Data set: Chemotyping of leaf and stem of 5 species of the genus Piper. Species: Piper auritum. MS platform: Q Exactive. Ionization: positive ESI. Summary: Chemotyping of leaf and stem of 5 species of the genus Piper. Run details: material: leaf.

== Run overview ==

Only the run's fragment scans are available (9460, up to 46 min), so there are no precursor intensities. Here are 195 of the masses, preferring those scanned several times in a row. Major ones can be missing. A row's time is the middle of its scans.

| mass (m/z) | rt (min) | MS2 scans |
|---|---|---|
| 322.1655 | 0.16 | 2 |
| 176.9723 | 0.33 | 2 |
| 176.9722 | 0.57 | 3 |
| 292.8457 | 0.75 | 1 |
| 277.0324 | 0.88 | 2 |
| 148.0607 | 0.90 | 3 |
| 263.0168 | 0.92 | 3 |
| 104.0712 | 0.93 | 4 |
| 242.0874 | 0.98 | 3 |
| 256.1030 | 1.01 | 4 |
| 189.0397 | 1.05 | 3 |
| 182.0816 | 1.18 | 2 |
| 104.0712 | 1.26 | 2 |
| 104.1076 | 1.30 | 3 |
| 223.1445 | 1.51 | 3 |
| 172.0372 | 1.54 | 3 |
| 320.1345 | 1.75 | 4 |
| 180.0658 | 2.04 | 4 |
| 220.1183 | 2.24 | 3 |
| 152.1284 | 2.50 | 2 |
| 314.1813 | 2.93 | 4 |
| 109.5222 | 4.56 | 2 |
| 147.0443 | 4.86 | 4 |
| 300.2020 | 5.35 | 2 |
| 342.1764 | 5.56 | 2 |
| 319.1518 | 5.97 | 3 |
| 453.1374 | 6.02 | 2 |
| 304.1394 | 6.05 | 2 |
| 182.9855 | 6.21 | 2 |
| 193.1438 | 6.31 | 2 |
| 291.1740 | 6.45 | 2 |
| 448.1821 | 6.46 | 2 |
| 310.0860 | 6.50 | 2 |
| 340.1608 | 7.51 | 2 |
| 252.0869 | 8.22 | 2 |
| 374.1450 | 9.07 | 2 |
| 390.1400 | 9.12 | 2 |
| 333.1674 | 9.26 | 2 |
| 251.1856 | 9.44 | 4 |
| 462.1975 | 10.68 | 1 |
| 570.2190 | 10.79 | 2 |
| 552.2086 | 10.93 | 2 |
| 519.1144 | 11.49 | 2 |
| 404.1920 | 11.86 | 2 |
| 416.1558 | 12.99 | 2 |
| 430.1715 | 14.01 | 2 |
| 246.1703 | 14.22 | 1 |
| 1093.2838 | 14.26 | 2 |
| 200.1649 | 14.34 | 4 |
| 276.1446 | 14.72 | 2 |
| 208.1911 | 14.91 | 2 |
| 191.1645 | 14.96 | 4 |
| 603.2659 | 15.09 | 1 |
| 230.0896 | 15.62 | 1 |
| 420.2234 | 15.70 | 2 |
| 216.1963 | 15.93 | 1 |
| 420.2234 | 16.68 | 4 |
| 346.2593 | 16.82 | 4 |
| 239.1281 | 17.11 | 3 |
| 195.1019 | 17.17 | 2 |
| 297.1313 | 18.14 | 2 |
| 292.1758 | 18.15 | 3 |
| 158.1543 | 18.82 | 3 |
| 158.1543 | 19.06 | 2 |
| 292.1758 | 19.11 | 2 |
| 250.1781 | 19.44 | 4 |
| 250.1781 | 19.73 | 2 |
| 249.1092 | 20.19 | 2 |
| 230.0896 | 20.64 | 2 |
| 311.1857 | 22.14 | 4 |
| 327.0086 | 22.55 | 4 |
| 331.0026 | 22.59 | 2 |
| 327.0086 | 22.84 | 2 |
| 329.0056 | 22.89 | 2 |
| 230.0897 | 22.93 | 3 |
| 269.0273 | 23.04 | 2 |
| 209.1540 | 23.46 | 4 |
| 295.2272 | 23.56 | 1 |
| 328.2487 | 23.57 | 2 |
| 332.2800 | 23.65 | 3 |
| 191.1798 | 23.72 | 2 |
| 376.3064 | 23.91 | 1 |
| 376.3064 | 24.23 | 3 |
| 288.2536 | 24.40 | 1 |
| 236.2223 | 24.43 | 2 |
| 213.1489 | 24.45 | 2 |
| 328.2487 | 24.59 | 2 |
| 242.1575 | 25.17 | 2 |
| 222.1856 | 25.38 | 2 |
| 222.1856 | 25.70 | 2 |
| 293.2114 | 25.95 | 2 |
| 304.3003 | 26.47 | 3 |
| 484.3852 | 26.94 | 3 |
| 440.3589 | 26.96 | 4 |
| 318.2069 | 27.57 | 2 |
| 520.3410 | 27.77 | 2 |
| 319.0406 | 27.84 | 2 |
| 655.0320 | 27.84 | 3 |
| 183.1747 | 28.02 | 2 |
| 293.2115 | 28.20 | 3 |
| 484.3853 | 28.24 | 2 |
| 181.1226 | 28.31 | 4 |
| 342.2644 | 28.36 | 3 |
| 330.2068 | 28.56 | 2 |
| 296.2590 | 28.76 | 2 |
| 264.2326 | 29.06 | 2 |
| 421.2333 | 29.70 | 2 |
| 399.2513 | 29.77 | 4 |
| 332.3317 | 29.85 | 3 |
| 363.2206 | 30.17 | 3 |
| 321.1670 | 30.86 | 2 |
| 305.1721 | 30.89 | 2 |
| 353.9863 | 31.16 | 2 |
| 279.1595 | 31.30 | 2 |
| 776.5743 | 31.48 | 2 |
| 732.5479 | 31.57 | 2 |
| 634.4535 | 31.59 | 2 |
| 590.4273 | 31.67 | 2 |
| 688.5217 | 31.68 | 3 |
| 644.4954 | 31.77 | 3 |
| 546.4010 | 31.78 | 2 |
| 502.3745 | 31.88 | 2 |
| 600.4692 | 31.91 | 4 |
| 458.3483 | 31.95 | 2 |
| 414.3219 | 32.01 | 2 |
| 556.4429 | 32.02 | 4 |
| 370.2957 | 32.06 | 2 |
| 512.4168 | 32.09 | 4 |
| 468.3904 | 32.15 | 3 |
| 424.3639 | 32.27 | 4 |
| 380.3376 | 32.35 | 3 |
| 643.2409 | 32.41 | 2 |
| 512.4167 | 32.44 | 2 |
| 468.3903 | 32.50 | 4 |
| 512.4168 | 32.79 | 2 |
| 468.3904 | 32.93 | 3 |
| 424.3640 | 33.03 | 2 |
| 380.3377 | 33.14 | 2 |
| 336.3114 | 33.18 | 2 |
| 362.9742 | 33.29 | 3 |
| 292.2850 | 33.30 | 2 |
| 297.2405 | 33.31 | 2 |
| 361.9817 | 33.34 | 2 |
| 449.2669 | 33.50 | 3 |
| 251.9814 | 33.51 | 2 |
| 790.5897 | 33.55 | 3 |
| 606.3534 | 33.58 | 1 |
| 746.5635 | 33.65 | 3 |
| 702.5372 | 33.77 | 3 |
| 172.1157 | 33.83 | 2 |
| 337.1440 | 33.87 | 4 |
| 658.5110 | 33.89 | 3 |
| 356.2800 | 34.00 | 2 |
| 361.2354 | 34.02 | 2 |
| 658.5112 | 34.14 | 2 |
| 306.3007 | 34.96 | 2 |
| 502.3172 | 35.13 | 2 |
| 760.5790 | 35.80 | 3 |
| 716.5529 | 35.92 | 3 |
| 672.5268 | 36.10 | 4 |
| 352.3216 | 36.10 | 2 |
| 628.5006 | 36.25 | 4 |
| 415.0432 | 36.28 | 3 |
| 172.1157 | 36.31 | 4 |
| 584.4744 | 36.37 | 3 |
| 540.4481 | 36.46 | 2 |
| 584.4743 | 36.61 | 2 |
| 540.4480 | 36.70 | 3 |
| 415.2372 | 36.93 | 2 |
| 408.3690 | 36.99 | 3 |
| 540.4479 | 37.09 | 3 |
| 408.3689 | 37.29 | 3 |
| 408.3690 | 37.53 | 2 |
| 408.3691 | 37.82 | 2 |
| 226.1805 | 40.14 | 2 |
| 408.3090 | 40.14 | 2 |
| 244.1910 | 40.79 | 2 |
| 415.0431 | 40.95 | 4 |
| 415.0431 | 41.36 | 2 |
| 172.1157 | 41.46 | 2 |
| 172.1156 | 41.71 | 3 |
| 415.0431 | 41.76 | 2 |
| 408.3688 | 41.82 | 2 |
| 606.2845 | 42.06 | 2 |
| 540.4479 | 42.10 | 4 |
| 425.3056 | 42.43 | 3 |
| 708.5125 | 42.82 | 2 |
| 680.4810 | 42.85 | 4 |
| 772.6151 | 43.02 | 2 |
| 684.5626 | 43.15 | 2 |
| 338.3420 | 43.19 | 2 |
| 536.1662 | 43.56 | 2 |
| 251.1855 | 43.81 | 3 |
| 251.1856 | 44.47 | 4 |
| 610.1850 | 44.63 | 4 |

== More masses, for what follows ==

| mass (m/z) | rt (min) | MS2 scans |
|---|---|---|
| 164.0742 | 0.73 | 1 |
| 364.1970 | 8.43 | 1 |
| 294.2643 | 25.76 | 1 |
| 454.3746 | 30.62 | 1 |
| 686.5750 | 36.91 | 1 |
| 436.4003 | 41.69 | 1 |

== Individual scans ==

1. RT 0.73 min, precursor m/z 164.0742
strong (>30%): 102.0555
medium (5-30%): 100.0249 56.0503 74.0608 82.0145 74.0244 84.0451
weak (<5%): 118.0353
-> Level 2: S-methylmethionine | C6H14NO2S | [M]+ | C[S+](C)CCC(N)C(=O)O.
Fragment ions: 56.0503 C3H6N+; 74.0244 C2H4NO2+ (loss of C4H10S); 74.0608 C3H8NO+ (loss of C3H6OS); 84.0451 C4H6NO+; 102.0555 C4H8NO2+ (*CCC(N)C(=O)O)

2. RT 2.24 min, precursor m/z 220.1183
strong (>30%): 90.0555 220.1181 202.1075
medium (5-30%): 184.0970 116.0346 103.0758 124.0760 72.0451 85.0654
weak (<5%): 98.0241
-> C9H17NO5, seen as [M+H]+. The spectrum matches pantothenic acid, CC(C)(CO)C(O)C(=O)NCCC(=O)O (MSI level 2).
Fragment ions: 72.0451 C3H6NO+; 85.0654 C5H9O+; 90.0555 C3H8NO2+; 98.0241 C4H4NO2+; 103.0758 C5H11O2+ (*C(O)C(C)(C)CO); 116.0346 C4H6NO3+ (*C(=O)NCCC(=O)O); 124.0760 C7H10NO+; 184.0970 C9H14NO3+ (loss of 2 H2O); 202.1075 C9H16NO4+ (loss of H2O); 220.1181 precursor

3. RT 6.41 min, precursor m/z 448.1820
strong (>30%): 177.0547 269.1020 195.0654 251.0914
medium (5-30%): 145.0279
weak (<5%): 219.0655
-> Tentatively COc1cc(C=CC(=O)OCC(CO)OC2OC(CO)C(O)C(O)C2O)ccc1O or a related isomer (C19H26O11, [M+NH4]+). Confidence 0.51.
Fragment ions: 145.0279 C9H5O2+; 177.0547 C10H9O3+; 195.0654 C10H11O4+; 219.0655 C12H11O4+; 251.0914 C13H15O5+; 269.1020 C13H17O6+

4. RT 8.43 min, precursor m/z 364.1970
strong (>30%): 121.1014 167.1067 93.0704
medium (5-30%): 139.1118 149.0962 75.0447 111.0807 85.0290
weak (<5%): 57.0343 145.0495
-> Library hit: [(2S,3R,4S,5S,6R)-3,4,5-trihydroxy-6-(hydroxymethyl)oxan-2-yl] (2E,6E)-8-hydroxy-2,6-dimethylocta-2,6-dienoate; C16H26O8; [M+NH4]+; CC(=CCO)CCC=C(C)C(=O)OC1OC(CO)C(O)C(O)C1O. A positional isomer or stereoisomer could give the same spectrum.
Fragment ions: 57.0343 C3H5O+; 75.0447 C3H7O2+; 85.0290 C4H5O2+; 93.0704 C7H9+; 111.0807 C7H11O+; 121.1014 C9H13+; 139.1118 C9H15O+; 145.0495 C6H9O4+; 149.0962 C10H13O+; 167.1067 C10H15O2+

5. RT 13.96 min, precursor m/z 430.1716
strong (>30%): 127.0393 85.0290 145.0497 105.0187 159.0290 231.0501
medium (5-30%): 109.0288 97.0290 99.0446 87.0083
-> Tentatively C=CCc1ccc(OC2OC(COC(=O)CC(=O)O)C(O)C(O)C2O)c(OC)c1 or a related isomer (C19H24O10, [M+NH4]+). Confidence 0.50.
Chance of each structure for C19H24O10 [M+NH4]+: C=CCc1ccc(OC2OC(COC(=O)CC(=O)O)C(O)C(O)C2O)c(OC)c1, p=26%; other, p=74%
Fragment ions: 85.0290 C4H5O2+; 87.0083 C3H3O3+; 97.0290 C5H5O2+; 99.0446 C5H7O2+; 105.0187 C3H5O4+; 109.0288 C6H5O2+; 127.0393 C6H7O3+; 145.0497 C6H9O4+; 159.0290 C6H7O5+; 231.0501 C9H11O7+

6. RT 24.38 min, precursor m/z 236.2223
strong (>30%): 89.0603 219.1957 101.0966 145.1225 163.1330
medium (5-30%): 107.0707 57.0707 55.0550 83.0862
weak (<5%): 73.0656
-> [M+NH4]+ of C12H26O3, probably 1-[2-(2-butoxyethoxy)ethoxy]butane, CCCCOCCOCCOCCCC. Confidence 0.80. Class: Organooxygen compounds.
Chance of each structure for C12H26O3 [M+NH4]+: 1-[2-(2-butoxyethoxy)ethoxy]butane, CCCCOCCOCCOCCCC, p=80%; other, p=20%
Fragment ions: 55.0550 C4H7+; 57.0707 C4H9+ (*CCCC); 73.0656 C4H9O+ (*OCCCC); 83.0862 C6H11+; 101.0966 C6H13O+ (*CCOCCCC); 107.0707 C4H11O3+; 163.1330 C8H19O3+ (*OCCOCCOCCCC); 219.1957 C12H27O3+ (loss of NH3)

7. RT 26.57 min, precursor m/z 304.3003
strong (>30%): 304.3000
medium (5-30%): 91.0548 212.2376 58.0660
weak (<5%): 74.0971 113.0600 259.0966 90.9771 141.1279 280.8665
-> Benzododecinium, CCCCCCCCCCCC[N+](C)(C)Cc1ccccc1 or a close isomer (C21H38N, [M]+). Confidence 0.96.
Fragment ions: 58.0660 C3H8N+; 74.0971 C4H12N+; 91.0548 C7H7+; 212.2376 C14H30N+ (loss of C7H8); 304.3000 precursor

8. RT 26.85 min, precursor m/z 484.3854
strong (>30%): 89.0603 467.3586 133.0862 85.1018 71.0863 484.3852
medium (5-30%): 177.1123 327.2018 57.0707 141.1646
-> Tentatively CCCCCCCCCCOCCOCCOCCOCCOCCOCCOCCO or a related isomer (C24H50O8, [M+NH4]+). Confidence 0.67.
Fragment ions: 57.0707 C4H9+; 71.0863 C5H11+; 85.1018 C6H13+; 89.0603 C4H9O2+; 133.0862 C6H13O3+; 141.1646 C10H21+; 177.1123 C8H17O4+; 327.2018 C14H31O8+; 467.3586 C24H51O8+ (loss of NH3); 484.3852 precursor

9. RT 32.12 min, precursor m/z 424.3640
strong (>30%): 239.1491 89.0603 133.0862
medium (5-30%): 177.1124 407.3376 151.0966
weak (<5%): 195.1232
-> Likely Laureth-5, CCCCCCCCCCCCOCCOCCOCCOCCOCCO or a close isomer (C22H46O6, [M+NH4]+). Confidence 0.77.
Chance of each structure for C22H46O6 [M+NH4]+: Laureth-5, CCCCCCCCCCCCOCCOCCOCCOCCOCCO, p=49%; CCCCCCCCCCC(C)OCCOCCOCCOCCOCCO, p=17%; CCCCCCCCCC(CC)OCCOCCOCCOCCOCCO, p=9%; CCCCCCCC(CCCC)OCCOCCOCCOCCOCCO, p=4%; other, p=21%
Fragment ions: 151.0966 C6H15O4+; 239.1491 C10H23O6+; 407.3376 C22H47O6+ (loss of NH3)

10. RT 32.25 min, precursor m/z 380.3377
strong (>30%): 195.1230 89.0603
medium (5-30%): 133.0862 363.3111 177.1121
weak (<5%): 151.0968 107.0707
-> Tentatively 3,6,9,12-Tetraoxatetracosan-1-ol, CCCCCCCCCCCCOCCOCCOCCOCCO or a related isomer (C20H42O5, [M+NH4]+). Confidence 0.69.
Fragment ions: 195.1230 C8H19O5+; 363.3111 C20H43O5+ (loss of NH3)

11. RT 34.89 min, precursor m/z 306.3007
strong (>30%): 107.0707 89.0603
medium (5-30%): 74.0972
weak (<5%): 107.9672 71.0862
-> Tentatively 2-(2-tridecoxyethoxy)ethanol, CCCCCCCCCCCCCOCCOCCO or a related isomer (C17H36O3, [M+NH4]+). Confidence 0.65.
Fragment ions: 107.0707 C4H11O3+

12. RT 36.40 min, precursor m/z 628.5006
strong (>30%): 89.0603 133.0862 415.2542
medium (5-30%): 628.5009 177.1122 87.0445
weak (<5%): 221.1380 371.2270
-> Tentatively CCCCCCCCCCCCCCOCCOCCOCCOCCOCCOCCOCCOCCOCCO or a related isomer (C32H66O10, [M+NH4]+). Confidence 0.66.
Fragment ions: 87.0445 C4H7O2+; 89.0603 C4H9O2+; 133.0862 C6H13O3+; 177.1122 C8H17O4+; 415.2542 C18H39O10+; 628.5009 precursor

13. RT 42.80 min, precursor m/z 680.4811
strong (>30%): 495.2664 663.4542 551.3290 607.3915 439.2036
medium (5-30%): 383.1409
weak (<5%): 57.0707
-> [M+NH4]+ of C42H63O4P, probably Tris(2,4-di-tert-butylphenyl)phosphate, CC(C)(C)c1ccc(OP(=O)(Oc2ccc(C(C)(C)C)cc2C(C)(C)C)Oc2ccc(C(C)(C)C)cc2C(C)(C)C)c(C(C)(C)C)c1. Confidence 0.72.
Chance of each structure for C42H63O4P [M+NH4]+: Tris(2,4-di-tert-butylphenyl)phosphate, CC(C)(C)c1ccc(OP(=O)(Oc2ccc(C(C)(C)C)cc2C(C)(C)C)Oc2ccc(C(C)(C)C)cc2C(C)(C)C)c(C(C)(C)C)c1, p=72%; tris(3,5-ditert-butylphenyl) phosphate, CC(C)(C)c1cc(OP(=O)(Oc2cc(C(C)(C)C)cc(C(C)(C)C)c2)Oc2cc(C(C)(C)C)cc(C(C)(C)C)c2)cc(C(C)(C)C)c1, p=4%; other, p=24%
Fragment ions: 57.0707 C4H9+ (*C(C)(C)C); 383.1409 C22H24O4P+; 439.2036 C26H32O4P+; 495.2664 C30H40O4P+; 551.3290 C34H48O4P+; 607.3915 C38H56O4P+ (loss of C4H11N); 663.4542 C42H64O4P+ (loss of NH3)

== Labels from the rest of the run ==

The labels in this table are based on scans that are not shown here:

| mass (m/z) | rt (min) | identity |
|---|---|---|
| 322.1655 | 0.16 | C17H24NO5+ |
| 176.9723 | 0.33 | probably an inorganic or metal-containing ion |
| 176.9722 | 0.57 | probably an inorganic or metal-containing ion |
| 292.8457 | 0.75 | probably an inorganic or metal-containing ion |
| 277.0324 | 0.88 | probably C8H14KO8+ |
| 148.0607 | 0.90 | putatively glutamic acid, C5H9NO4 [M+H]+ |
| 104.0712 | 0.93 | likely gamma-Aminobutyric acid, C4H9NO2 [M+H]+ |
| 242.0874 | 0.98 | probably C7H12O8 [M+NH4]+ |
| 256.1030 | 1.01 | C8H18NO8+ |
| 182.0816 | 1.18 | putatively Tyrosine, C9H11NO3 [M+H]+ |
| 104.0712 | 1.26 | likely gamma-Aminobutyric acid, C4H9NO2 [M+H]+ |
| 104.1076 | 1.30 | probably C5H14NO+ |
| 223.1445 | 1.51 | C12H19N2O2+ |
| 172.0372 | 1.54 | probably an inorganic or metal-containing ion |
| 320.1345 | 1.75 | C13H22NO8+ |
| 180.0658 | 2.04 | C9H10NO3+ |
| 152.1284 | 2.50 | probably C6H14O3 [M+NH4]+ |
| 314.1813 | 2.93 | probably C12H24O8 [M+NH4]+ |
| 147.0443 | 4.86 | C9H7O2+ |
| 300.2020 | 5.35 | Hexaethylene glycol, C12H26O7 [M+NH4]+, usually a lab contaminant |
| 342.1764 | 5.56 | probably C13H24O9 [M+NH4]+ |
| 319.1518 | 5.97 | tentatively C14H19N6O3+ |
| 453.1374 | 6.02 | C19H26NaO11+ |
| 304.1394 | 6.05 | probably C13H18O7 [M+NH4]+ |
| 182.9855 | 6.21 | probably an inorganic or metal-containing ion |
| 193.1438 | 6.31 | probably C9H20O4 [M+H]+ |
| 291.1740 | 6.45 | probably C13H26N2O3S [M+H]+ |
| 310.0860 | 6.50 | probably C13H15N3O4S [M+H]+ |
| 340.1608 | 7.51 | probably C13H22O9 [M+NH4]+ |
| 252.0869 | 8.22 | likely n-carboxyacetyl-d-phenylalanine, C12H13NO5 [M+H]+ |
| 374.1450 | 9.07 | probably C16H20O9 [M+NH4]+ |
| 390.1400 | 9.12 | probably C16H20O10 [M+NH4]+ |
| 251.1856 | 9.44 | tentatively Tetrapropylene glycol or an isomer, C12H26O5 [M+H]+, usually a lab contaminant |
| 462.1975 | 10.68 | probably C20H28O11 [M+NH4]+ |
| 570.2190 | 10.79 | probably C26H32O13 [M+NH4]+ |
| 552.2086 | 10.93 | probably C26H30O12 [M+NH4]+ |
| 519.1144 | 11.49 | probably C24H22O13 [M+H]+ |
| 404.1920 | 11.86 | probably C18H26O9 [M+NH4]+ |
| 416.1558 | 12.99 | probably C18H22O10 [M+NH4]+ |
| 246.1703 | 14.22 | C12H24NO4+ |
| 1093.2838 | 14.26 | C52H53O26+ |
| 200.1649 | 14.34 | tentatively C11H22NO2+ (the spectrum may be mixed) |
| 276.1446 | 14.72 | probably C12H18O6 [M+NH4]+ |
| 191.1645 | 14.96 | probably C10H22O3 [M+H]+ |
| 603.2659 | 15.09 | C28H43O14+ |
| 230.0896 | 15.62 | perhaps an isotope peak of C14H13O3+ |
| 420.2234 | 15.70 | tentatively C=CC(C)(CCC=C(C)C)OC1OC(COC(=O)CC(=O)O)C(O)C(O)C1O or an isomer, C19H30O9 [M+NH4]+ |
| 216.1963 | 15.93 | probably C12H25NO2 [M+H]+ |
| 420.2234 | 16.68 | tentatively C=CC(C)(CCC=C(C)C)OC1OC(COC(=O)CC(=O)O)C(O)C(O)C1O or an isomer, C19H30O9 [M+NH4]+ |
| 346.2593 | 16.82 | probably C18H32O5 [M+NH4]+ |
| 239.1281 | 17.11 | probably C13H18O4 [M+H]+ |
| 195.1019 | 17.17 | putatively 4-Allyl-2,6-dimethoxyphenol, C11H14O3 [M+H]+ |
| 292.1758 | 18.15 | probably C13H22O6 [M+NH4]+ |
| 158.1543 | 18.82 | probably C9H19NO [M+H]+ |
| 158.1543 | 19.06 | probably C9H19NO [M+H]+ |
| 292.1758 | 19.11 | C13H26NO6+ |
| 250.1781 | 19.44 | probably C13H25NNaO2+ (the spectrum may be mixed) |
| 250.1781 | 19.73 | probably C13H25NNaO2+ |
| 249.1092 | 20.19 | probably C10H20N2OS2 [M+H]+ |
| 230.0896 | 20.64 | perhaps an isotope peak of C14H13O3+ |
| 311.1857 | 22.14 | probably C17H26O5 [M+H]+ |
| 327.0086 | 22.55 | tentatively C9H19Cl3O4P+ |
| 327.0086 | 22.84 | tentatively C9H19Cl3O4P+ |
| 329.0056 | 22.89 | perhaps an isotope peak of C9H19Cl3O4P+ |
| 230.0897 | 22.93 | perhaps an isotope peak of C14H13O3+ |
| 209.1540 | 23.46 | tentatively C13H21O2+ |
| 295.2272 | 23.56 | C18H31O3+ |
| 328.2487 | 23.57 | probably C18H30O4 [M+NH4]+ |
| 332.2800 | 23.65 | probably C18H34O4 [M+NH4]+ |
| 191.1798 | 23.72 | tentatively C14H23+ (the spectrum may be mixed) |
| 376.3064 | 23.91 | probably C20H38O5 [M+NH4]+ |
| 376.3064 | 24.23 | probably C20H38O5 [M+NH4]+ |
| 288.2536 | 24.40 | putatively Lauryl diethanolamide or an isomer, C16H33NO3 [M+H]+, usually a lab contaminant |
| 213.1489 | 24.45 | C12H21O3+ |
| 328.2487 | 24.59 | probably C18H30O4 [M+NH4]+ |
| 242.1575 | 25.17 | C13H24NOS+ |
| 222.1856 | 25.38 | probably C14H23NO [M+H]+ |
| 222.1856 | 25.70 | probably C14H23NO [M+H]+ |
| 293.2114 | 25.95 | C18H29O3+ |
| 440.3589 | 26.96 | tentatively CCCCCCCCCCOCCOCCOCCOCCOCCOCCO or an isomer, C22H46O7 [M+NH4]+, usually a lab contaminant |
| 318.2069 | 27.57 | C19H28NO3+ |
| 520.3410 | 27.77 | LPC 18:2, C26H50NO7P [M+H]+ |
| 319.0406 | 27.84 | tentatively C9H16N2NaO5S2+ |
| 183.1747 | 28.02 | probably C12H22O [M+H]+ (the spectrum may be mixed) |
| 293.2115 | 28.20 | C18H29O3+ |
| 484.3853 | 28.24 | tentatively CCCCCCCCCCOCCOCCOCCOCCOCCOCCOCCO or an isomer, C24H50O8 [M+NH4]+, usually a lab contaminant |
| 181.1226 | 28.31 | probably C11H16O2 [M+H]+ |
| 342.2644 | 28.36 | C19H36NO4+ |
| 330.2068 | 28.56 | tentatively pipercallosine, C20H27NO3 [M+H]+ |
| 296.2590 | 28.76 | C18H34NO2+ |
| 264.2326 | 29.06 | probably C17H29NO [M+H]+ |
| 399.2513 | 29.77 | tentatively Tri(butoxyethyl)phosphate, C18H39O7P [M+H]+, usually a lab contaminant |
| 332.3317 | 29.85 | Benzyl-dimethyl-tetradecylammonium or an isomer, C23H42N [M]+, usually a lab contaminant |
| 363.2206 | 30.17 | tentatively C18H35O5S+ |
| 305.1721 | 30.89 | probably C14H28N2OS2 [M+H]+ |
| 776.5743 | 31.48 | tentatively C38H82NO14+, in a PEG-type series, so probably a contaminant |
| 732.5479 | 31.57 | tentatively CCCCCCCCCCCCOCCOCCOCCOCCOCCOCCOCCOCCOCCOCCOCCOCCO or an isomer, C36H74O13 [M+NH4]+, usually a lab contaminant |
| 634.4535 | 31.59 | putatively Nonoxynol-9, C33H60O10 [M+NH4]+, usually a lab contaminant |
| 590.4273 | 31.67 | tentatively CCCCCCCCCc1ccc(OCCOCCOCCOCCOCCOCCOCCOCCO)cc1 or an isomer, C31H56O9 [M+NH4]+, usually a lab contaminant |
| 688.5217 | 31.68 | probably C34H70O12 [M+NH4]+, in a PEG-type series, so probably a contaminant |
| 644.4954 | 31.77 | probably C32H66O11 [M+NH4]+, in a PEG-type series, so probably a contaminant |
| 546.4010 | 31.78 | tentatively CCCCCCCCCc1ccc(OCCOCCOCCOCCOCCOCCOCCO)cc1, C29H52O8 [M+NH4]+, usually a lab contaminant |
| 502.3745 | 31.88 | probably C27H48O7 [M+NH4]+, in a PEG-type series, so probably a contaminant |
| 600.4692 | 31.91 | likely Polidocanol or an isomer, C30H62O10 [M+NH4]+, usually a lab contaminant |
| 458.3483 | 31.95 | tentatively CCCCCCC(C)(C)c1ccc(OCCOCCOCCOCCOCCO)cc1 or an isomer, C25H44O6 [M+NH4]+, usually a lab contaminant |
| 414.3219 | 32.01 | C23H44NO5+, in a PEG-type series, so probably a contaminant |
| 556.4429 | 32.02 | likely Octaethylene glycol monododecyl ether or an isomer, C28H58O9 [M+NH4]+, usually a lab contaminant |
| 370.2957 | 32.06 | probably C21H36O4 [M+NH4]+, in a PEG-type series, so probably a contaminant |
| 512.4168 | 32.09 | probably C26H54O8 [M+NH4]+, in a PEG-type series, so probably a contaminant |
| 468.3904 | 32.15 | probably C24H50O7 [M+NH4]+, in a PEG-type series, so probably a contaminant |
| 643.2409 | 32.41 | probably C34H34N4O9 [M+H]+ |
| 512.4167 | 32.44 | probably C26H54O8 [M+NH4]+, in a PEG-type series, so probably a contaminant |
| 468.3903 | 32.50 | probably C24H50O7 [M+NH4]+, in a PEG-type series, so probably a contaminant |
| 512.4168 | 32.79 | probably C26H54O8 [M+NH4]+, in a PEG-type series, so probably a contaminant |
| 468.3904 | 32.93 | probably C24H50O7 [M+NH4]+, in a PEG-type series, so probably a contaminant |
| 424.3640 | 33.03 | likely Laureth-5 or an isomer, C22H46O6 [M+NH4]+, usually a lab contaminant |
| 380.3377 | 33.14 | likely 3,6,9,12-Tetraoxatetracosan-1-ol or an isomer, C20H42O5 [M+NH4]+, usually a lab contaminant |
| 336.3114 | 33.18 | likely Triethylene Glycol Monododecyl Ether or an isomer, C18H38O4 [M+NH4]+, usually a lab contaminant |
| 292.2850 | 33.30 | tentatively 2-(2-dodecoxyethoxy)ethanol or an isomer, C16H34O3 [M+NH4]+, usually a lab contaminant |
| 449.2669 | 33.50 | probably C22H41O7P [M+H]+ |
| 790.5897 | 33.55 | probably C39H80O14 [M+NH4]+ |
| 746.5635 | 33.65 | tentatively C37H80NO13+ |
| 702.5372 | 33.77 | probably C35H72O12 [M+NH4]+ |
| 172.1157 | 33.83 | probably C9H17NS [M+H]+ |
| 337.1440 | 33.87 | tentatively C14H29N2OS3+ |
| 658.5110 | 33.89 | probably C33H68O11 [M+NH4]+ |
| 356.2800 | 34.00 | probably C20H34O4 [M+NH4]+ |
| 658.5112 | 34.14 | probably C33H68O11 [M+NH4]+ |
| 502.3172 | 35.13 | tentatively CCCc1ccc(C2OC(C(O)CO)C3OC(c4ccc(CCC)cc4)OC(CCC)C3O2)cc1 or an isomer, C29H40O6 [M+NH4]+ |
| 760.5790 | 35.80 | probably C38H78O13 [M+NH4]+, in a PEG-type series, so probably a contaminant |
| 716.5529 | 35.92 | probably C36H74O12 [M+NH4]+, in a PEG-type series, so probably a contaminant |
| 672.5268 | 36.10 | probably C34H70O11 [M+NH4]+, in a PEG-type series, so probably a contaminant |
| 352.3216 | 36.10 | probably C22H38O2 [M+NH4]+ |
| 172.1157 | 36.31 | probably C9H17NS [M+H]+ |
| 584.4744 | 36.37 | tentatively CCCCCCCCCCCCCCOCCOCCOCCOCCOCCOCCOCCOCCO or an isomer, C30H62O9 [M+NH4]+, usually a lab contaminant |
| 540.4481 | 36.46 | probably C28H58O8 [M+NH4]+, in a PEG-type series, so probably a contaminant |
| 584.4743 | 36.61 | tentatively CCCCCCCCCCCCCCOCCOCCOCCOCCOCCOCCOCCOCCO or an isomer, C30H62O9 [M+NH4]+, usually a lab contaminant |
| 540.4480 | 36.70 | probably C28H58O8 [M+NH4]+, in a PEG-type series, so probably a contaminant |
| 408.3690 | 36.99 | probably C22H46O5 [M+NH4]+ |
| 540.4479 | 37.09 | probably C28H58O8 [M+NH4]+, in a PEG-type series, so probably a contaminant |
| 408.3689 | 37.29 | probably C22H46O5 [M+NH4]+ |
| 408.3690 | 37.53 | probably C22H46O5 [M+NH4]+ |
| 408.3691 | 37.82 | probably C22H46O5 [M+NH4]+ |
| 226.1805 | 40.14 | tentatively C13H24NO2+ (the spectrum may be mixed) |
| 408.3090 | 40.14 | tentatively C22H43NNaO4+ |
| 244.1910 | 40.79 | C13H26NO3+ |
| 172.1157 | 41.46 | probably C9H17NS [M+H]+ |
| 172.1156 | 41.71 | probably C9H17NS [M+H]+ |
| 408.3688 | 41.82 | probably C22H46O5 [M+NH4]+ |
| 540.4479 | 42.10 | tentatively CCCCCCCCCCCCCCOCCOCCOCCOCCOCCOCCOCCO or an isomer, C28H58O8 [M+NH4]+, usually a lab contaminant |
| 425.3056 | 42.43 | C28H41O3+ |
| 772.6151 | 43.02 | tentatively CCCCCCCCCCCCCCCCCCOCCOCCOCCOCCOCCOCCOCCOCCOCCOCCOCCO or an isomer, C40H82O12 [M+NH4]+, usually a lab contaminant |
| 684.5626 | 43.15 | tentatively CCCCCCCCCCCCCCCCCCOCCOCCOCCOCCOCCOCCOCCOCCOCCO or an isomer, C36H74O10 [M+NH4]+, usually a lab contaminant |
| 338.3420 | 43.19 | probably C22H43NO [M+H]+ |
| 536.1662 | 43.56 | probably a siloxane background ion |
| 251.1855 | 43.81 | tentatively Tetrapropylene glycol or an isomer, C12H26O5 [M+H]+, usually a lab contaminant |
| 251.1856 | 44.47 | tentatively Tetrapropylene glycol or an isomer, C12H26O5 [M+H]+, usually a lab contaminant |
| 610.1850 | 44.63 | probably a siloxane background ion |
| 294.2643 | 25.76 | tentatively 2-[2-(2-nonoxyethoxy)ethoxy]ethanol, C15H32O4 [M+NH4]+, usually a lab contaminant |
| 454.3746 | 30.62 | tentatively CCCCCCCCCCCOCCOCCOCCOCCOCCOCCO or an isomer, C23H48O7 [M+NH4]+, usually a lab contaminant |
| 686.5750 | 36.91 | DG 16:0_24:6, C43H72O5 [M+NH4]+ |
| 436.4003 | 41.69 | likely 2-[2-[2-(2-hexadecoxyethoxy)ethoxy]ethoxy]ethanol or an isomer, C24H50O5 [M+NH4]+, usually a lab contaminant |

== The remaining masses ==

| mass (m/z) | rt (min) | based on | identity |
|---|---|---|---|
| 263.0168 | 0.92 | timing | probably [M+K]+ of the molecule that gives 242.0874 (C7H12O8) |
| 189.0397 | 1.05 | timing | probably [M+H-2H2O]+ of the molecule that gives 242.0874 (C7H12O8) |
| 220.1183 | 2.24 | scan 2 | putatively pantothenic acid, C9H17NO5 [M+H]+ |
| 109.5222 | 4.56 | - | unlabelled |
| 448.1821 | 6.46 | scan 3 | tentatively COc1cc(C=CC(=O)OCC(CO)OC2OC(CO)C(O)C(O)C2O)ccc1O or an isomer, C19H26O11 [M+NH4]+ |
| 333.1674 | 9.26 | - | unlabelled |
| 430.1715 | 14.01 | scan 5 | tentatively C=CCc1ccc(OC2OC(COC(=O)CC(=O)O)C(O)C(O)C2O)c(OC)c1 or an isomer, C19H24O10 [M+NH4]+ |
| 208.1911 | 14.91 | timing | probably [M+NH4]+ of the molecule that gives 191.1645 (C10H22O3) |
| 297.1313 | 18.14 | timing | probably [M+Na]+ of the molecule that gives 292.1758 (C13H22O6) |
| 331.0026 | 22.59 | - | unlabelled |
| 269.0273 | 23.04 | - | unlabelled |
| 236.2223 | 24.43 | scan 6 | likely 1-[2-(2-butoxyethoxy)ethoxy]butane, C12H26O3 [M+NH4]+, usually a lab contaminant |
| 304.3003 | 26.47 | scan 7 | Benzododecinium or an isomer, C21H38N [M]+, usually a lab contaminant |
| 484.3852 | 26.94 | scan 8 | tentatively CCCCCCCCCCOCCOCCOCCOCCOCCOCCOCCO or an isomer, C24H50O8 [M+NH4]+, usually a lab contaminant |
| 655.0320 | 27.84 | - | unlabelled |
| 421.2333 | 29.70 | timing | probably [M+Na]+ of the molecule that gives 399.2513 (tentatively Tri(butoxyethyl)phosphate), usually a lab contaminant |
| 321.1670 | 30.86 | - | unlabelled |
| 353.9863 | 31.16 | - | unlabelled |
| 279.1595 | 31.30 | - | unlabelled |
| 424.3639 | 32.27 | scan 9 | likely Laureth-5 or an isomer, C22H46O6 [M+NH4]+, usually a lab contaminant |
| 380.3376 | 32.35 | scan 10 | tentatively 3,6,9,12-Tetraoxatetracosan-1-ol or an isomer, C20H42O5 [M+NH4]+, usually a lab contaminant |
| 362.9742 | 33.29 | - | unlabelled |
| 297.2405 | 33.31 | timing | probably [M+Na]+ of the molecule that gives 292.2850 (tentatively 2-(2-dodecoxyethoxy)ethanol or an isomer), usually a lab contaminant |
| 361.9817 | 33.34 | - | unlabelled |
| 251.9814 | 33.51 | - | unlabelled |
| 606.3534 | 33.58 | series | likely a PEG-type polymer or detergent, in a series 44.026 Da apart in neutral mass |
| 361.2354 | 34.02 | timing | probably [M+Na]+ of the molecule that gives 356.2800 (C20H34O4) |
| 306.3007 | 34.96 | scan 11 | tentatively 2-(2-tridecoxyethoxy)ethanol or an isomer, C17H36O3 [M+NH4]+, usually a lab contaminant |
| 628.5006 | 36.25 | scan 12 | tentatively CCCCCCCCCCCCCCOCCOCCOCCOCCOCCOCCOCCOCCOCCO or an isomer, C32H66O10 [M+NH4]+, usually a lab contaminant |
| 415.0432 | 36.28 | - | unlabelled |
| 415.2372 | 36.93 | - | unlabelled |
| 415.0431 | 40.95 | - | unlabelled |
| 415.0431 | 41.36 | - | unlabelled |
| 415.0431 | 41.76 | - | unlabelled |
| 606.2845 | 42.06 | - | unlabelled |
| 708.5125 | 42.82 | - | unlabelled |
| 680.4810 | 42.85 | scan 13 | likely Tris(2,4-di-tert-butylphenyl)phosphate, C42H63O4P [M+NH4]+, usually a lab contaminant |
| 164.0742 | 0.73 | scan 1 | putatively S-methylmethionine, C6H14NO2S [M]+ |
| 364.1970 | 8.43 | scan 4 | putatively [(2S,3R,4S,5S,6R)-3,4,5-trihydroxy-6-(hydroxymethyl)oxan-2-yl] (2E,6E)-8-hydroxy-2,6-dimethylocta-2,6-dienoate or an isomer, C16H26O8 [M+NH4]+ |

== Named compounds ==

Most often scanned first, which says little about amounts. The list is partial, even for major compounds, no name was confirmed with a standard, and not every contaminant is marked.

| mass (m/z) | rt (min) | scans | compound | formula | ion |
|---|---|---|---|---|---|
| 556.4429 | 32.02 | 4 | likely Octaethylene glycol monododecyl ether or an isomer, usually a lab contaminant | C28H58O9 | [M+NH4]+ |
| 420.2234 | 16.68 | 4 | tentatively C=CC(C)(CCC=C(C)C)OC1OC(COC(=O)CC(=O)O)C(O)C(O)C1O or an isomer | C19H30O9 | [M+NH4]+ |
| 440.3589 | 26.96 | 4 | tentatively CCCCCCCCCCOCCOCCOCCOCCOCCOCCO or an isomer, usually a lab contaminant | C22H46O7 | [M+NH4]+ |
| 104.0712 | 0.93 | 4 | likely gamma-Aminobutyric acid | C4H9NO2 | [M+H]+ |
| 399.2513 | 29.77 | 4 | tentatively Tri(butoxyethyl)phosphate, usually a lab contaminant | C18H39O7P | [M+H]+ |
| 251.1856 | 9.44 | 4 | tentatively Tetrapropylene glycol or an isomer, usually a lab contaminant | C12H26O5 | [M+H]+ |
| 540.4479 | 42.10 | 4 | tentatively CCCCCCCCCCCCCCOCCOCCOCCOCCOCCOCCOCCO or an isomer, usually a lab contaminant | C28H58O8 | [M+NH4]+ |
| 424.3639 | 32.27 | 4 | likely Laureth-5 or an isomer, usually a lab contaminant | C22H46O6 | [M+NH4]+ |
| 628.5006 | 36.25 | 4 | tentatively CCCCCCCCCCCCCCOCCOCCOCCOCCOCCOCCOCCOCCOCCO or an isomer, usually a lab contaminant | C32H66O10 | [M+NH4]+ |
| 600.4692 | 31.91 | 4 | likely Polidocanol or an isomer, usually a lab contaminant | C30H62O10 | [M+NH4]+ |
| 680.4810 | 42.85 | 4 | likely Tris(2,4-di-tert-butylphenyl)phosphate, usually a lab contaminant | C42H63O4P | [M+NH4]+ |
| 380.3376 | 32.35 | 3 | tentatively 3,6,9,12-Tetraoxatetracosan-1-ol or an isomer, usually a lab contaminant | C20H42O5 | [M+NH4]+ |
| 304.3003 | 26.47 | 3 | Benzododecinium or an isomer, usually a lab contaminant | C21H38N | [M]+ |
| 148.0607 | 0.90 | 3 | putatively glutamic acid | C5H9NO4 | [M+H]+ |
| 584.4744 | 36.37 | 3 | tentatively CCCCCCCCCCCCCCOCCOCCOCCOCCOCCOCCOCCOCCO or an isomer, usually a lab contaminant | C30H62O9 | [M+NH4]+ |
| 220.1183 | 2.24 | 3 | putatively pantothenic acid | C9H17NO5 | [M+H]+ |
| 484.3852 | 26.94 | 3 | tentatively CCCCCCCCCCOCCOCCOCCOCCOCCOCCOCCO or an isomer, usually a lab contaminant | C24H50O8 | [M+NH4]+ |
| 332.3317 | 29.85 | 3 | Benzyl-dimethyl-tetradecylammonium or an isomer, usually a lab contaminant | C23H42N | [M]+ |
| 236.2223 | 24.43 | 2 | likely 1-[2-(2-butoxyethoxy)ethoxy]butane, usually a lab contaminant | C12H26O3 | [M+NH4]+ |
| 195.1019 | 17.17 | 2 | putatively 4-Allyl-2,6-dimethoxyphenol | C11H14O3 | [M+H]+ |
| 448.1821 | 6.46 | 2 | tentatively COc1cc(C=CC(=O)OCC(CO)OC2OC(CO)C(O)C(O)C2O)ccc1O or an isomer | C19H26O11 | [M+NH4]+ |
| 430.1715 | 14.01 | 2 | tentatively C=CCc1ccc(OC2OC(COC(=O)CC(=O)O)C(O)C(O)C2O)c(OC)c1 or an isomer | C19H24O10 | [M+NH4]+ |
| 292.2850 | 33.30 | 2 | tentatively 2-(2-dodecoxyethoxy)ethanol or an isomer, usually a lab contaminant | C16H34O3 | [M+NH4]+ |
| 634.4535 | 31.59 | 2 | putatively Nonoxynol-9, usually a lab contaminant | C33H60O10 | [M+NH4]+ |
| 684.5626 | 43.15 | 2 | tentatively CCCCCCCCCCCCCCCCCCOCCOCCOCCOCCOCCOCCOCCOCCOCCO or an isomer, usually a lab contaminant | C36H74O10 | [M+NH4]+ |
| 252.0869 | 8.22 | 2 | likely n-carboxyacetyl-d-phenylalanine | C12H13NO5 | [M+H]+ |
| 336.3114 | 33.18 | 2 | likely Triethylene Glycol Monododecyl Ether or an isomer, usually a lab contaminant | C18H38O4 | [M+NH4]+ |
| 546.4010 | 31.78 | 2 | tentatively CCCCCCCCCc1ccc(OCCOCCOCCOCCOCCOCCOCCO)cc1, usually a lab contaminant | C29H52O8 | [M+NH4]+ |
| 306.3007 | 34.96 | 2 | tentatively 2-(2-tridecoxyethoxy)ethanol or an isomer, usually a lab contaminant | C17H36O3 | [M+NH4]+ |
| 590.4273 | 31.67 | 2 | tentatively CCCCCCCCCc1ccc(OCCOCCOCCOCCOCCOCCOCCOCCO)cc1 or an isomer, usually a lab contaminant | C31H56O9 | [M+NH4]+ |
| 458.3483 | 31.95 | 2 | tentatively CCCCCCC(C)(C)c1ccc(OCCOCCOCCOCCOCCO)cc1 or an isomer, usually a lab contaminant | C25H44O6 | [M+NH4]+ |
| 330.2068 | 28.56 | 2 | tentatively pipercallosine | C20H27NO3 | [M+H]+ |
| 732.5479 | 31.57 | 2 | tentatively CCCCCCCCCCCCOCCOCCOCCOCCOCCOCCOCCOCCOCCOCCOCCOCCO or an isomer, usually a lab contaminant | C36H74O13 | [M+NH4]+ |
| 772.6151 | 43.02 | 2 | tentatively CCCCCCCCCCCCCCCCCCOCCOCCOCCOCCOCCOCCOCCOCCOCCOCCOCCO or an isomer, usually a lab contaminant | C40H82O12 | [M+NH4]+ |
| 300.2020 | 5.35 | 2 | Hexaethylene glycol, usually a lab contaminant | C12H26O7 | [M+NH4]+ |
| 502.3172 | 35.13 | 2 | tentatively CCCc1ccc(C2OC(C(O)CO)C3OC(c4ccc(CCC)cc4)OC(CCC)C3O2)cc1 or an isomer | C29H40O6 | [M+NH4]+ |
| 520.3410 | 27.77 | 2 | LPC 18:2 | C26H50NO7P | [M+H]+ |
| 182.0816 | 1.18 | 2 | putatively Tyrosine | C9H11NO3 | [M+H]+ |
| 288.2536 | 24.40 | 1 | putatively Lauryl diethanolamide or an isomer, usually a lab contaminant | C16H33NO3 | [M+H]+ |
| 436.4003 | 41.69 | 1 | likely 2-[2-[2-(2-hexadecoxyethoxy)ethoxy]ethoxy]ethanol or an isomer, usually a lab contaminant | C24H50O5 | [M+NH4]+ |
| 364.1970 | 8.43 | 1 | putatively [(2S,3R,4S,5S,6R)-3,4,5-trihydroxy-6-(hydroxymethyl)oxan-2-yl] (2E,6E)-8-hydroxy-2,6-dimethylocta-2,6-dienoate or an isomer | C16H26O8 | [M+NH4]+ |
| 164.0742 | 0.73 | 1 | putatively S-methylmethionine | C6H14NO2S | [M]+ |
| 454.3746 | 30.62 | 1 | tentatively CCCCCCCCCCCOCCOCCOCCOCCOCCOCCO or an isomer, usually a lab contaminant | C23H48O7 | [M+NH4]+ |
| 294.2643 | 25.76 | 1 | tentatively 2-[2-(2-nonoxyethoxy)ethoxy]ethanol, usually a lab contaminant | C15H32O4 | [M+NH4]+ |
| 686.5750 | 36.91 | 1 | DG 16:0_24:6 | C43H72O5 | [M+NH4]+ |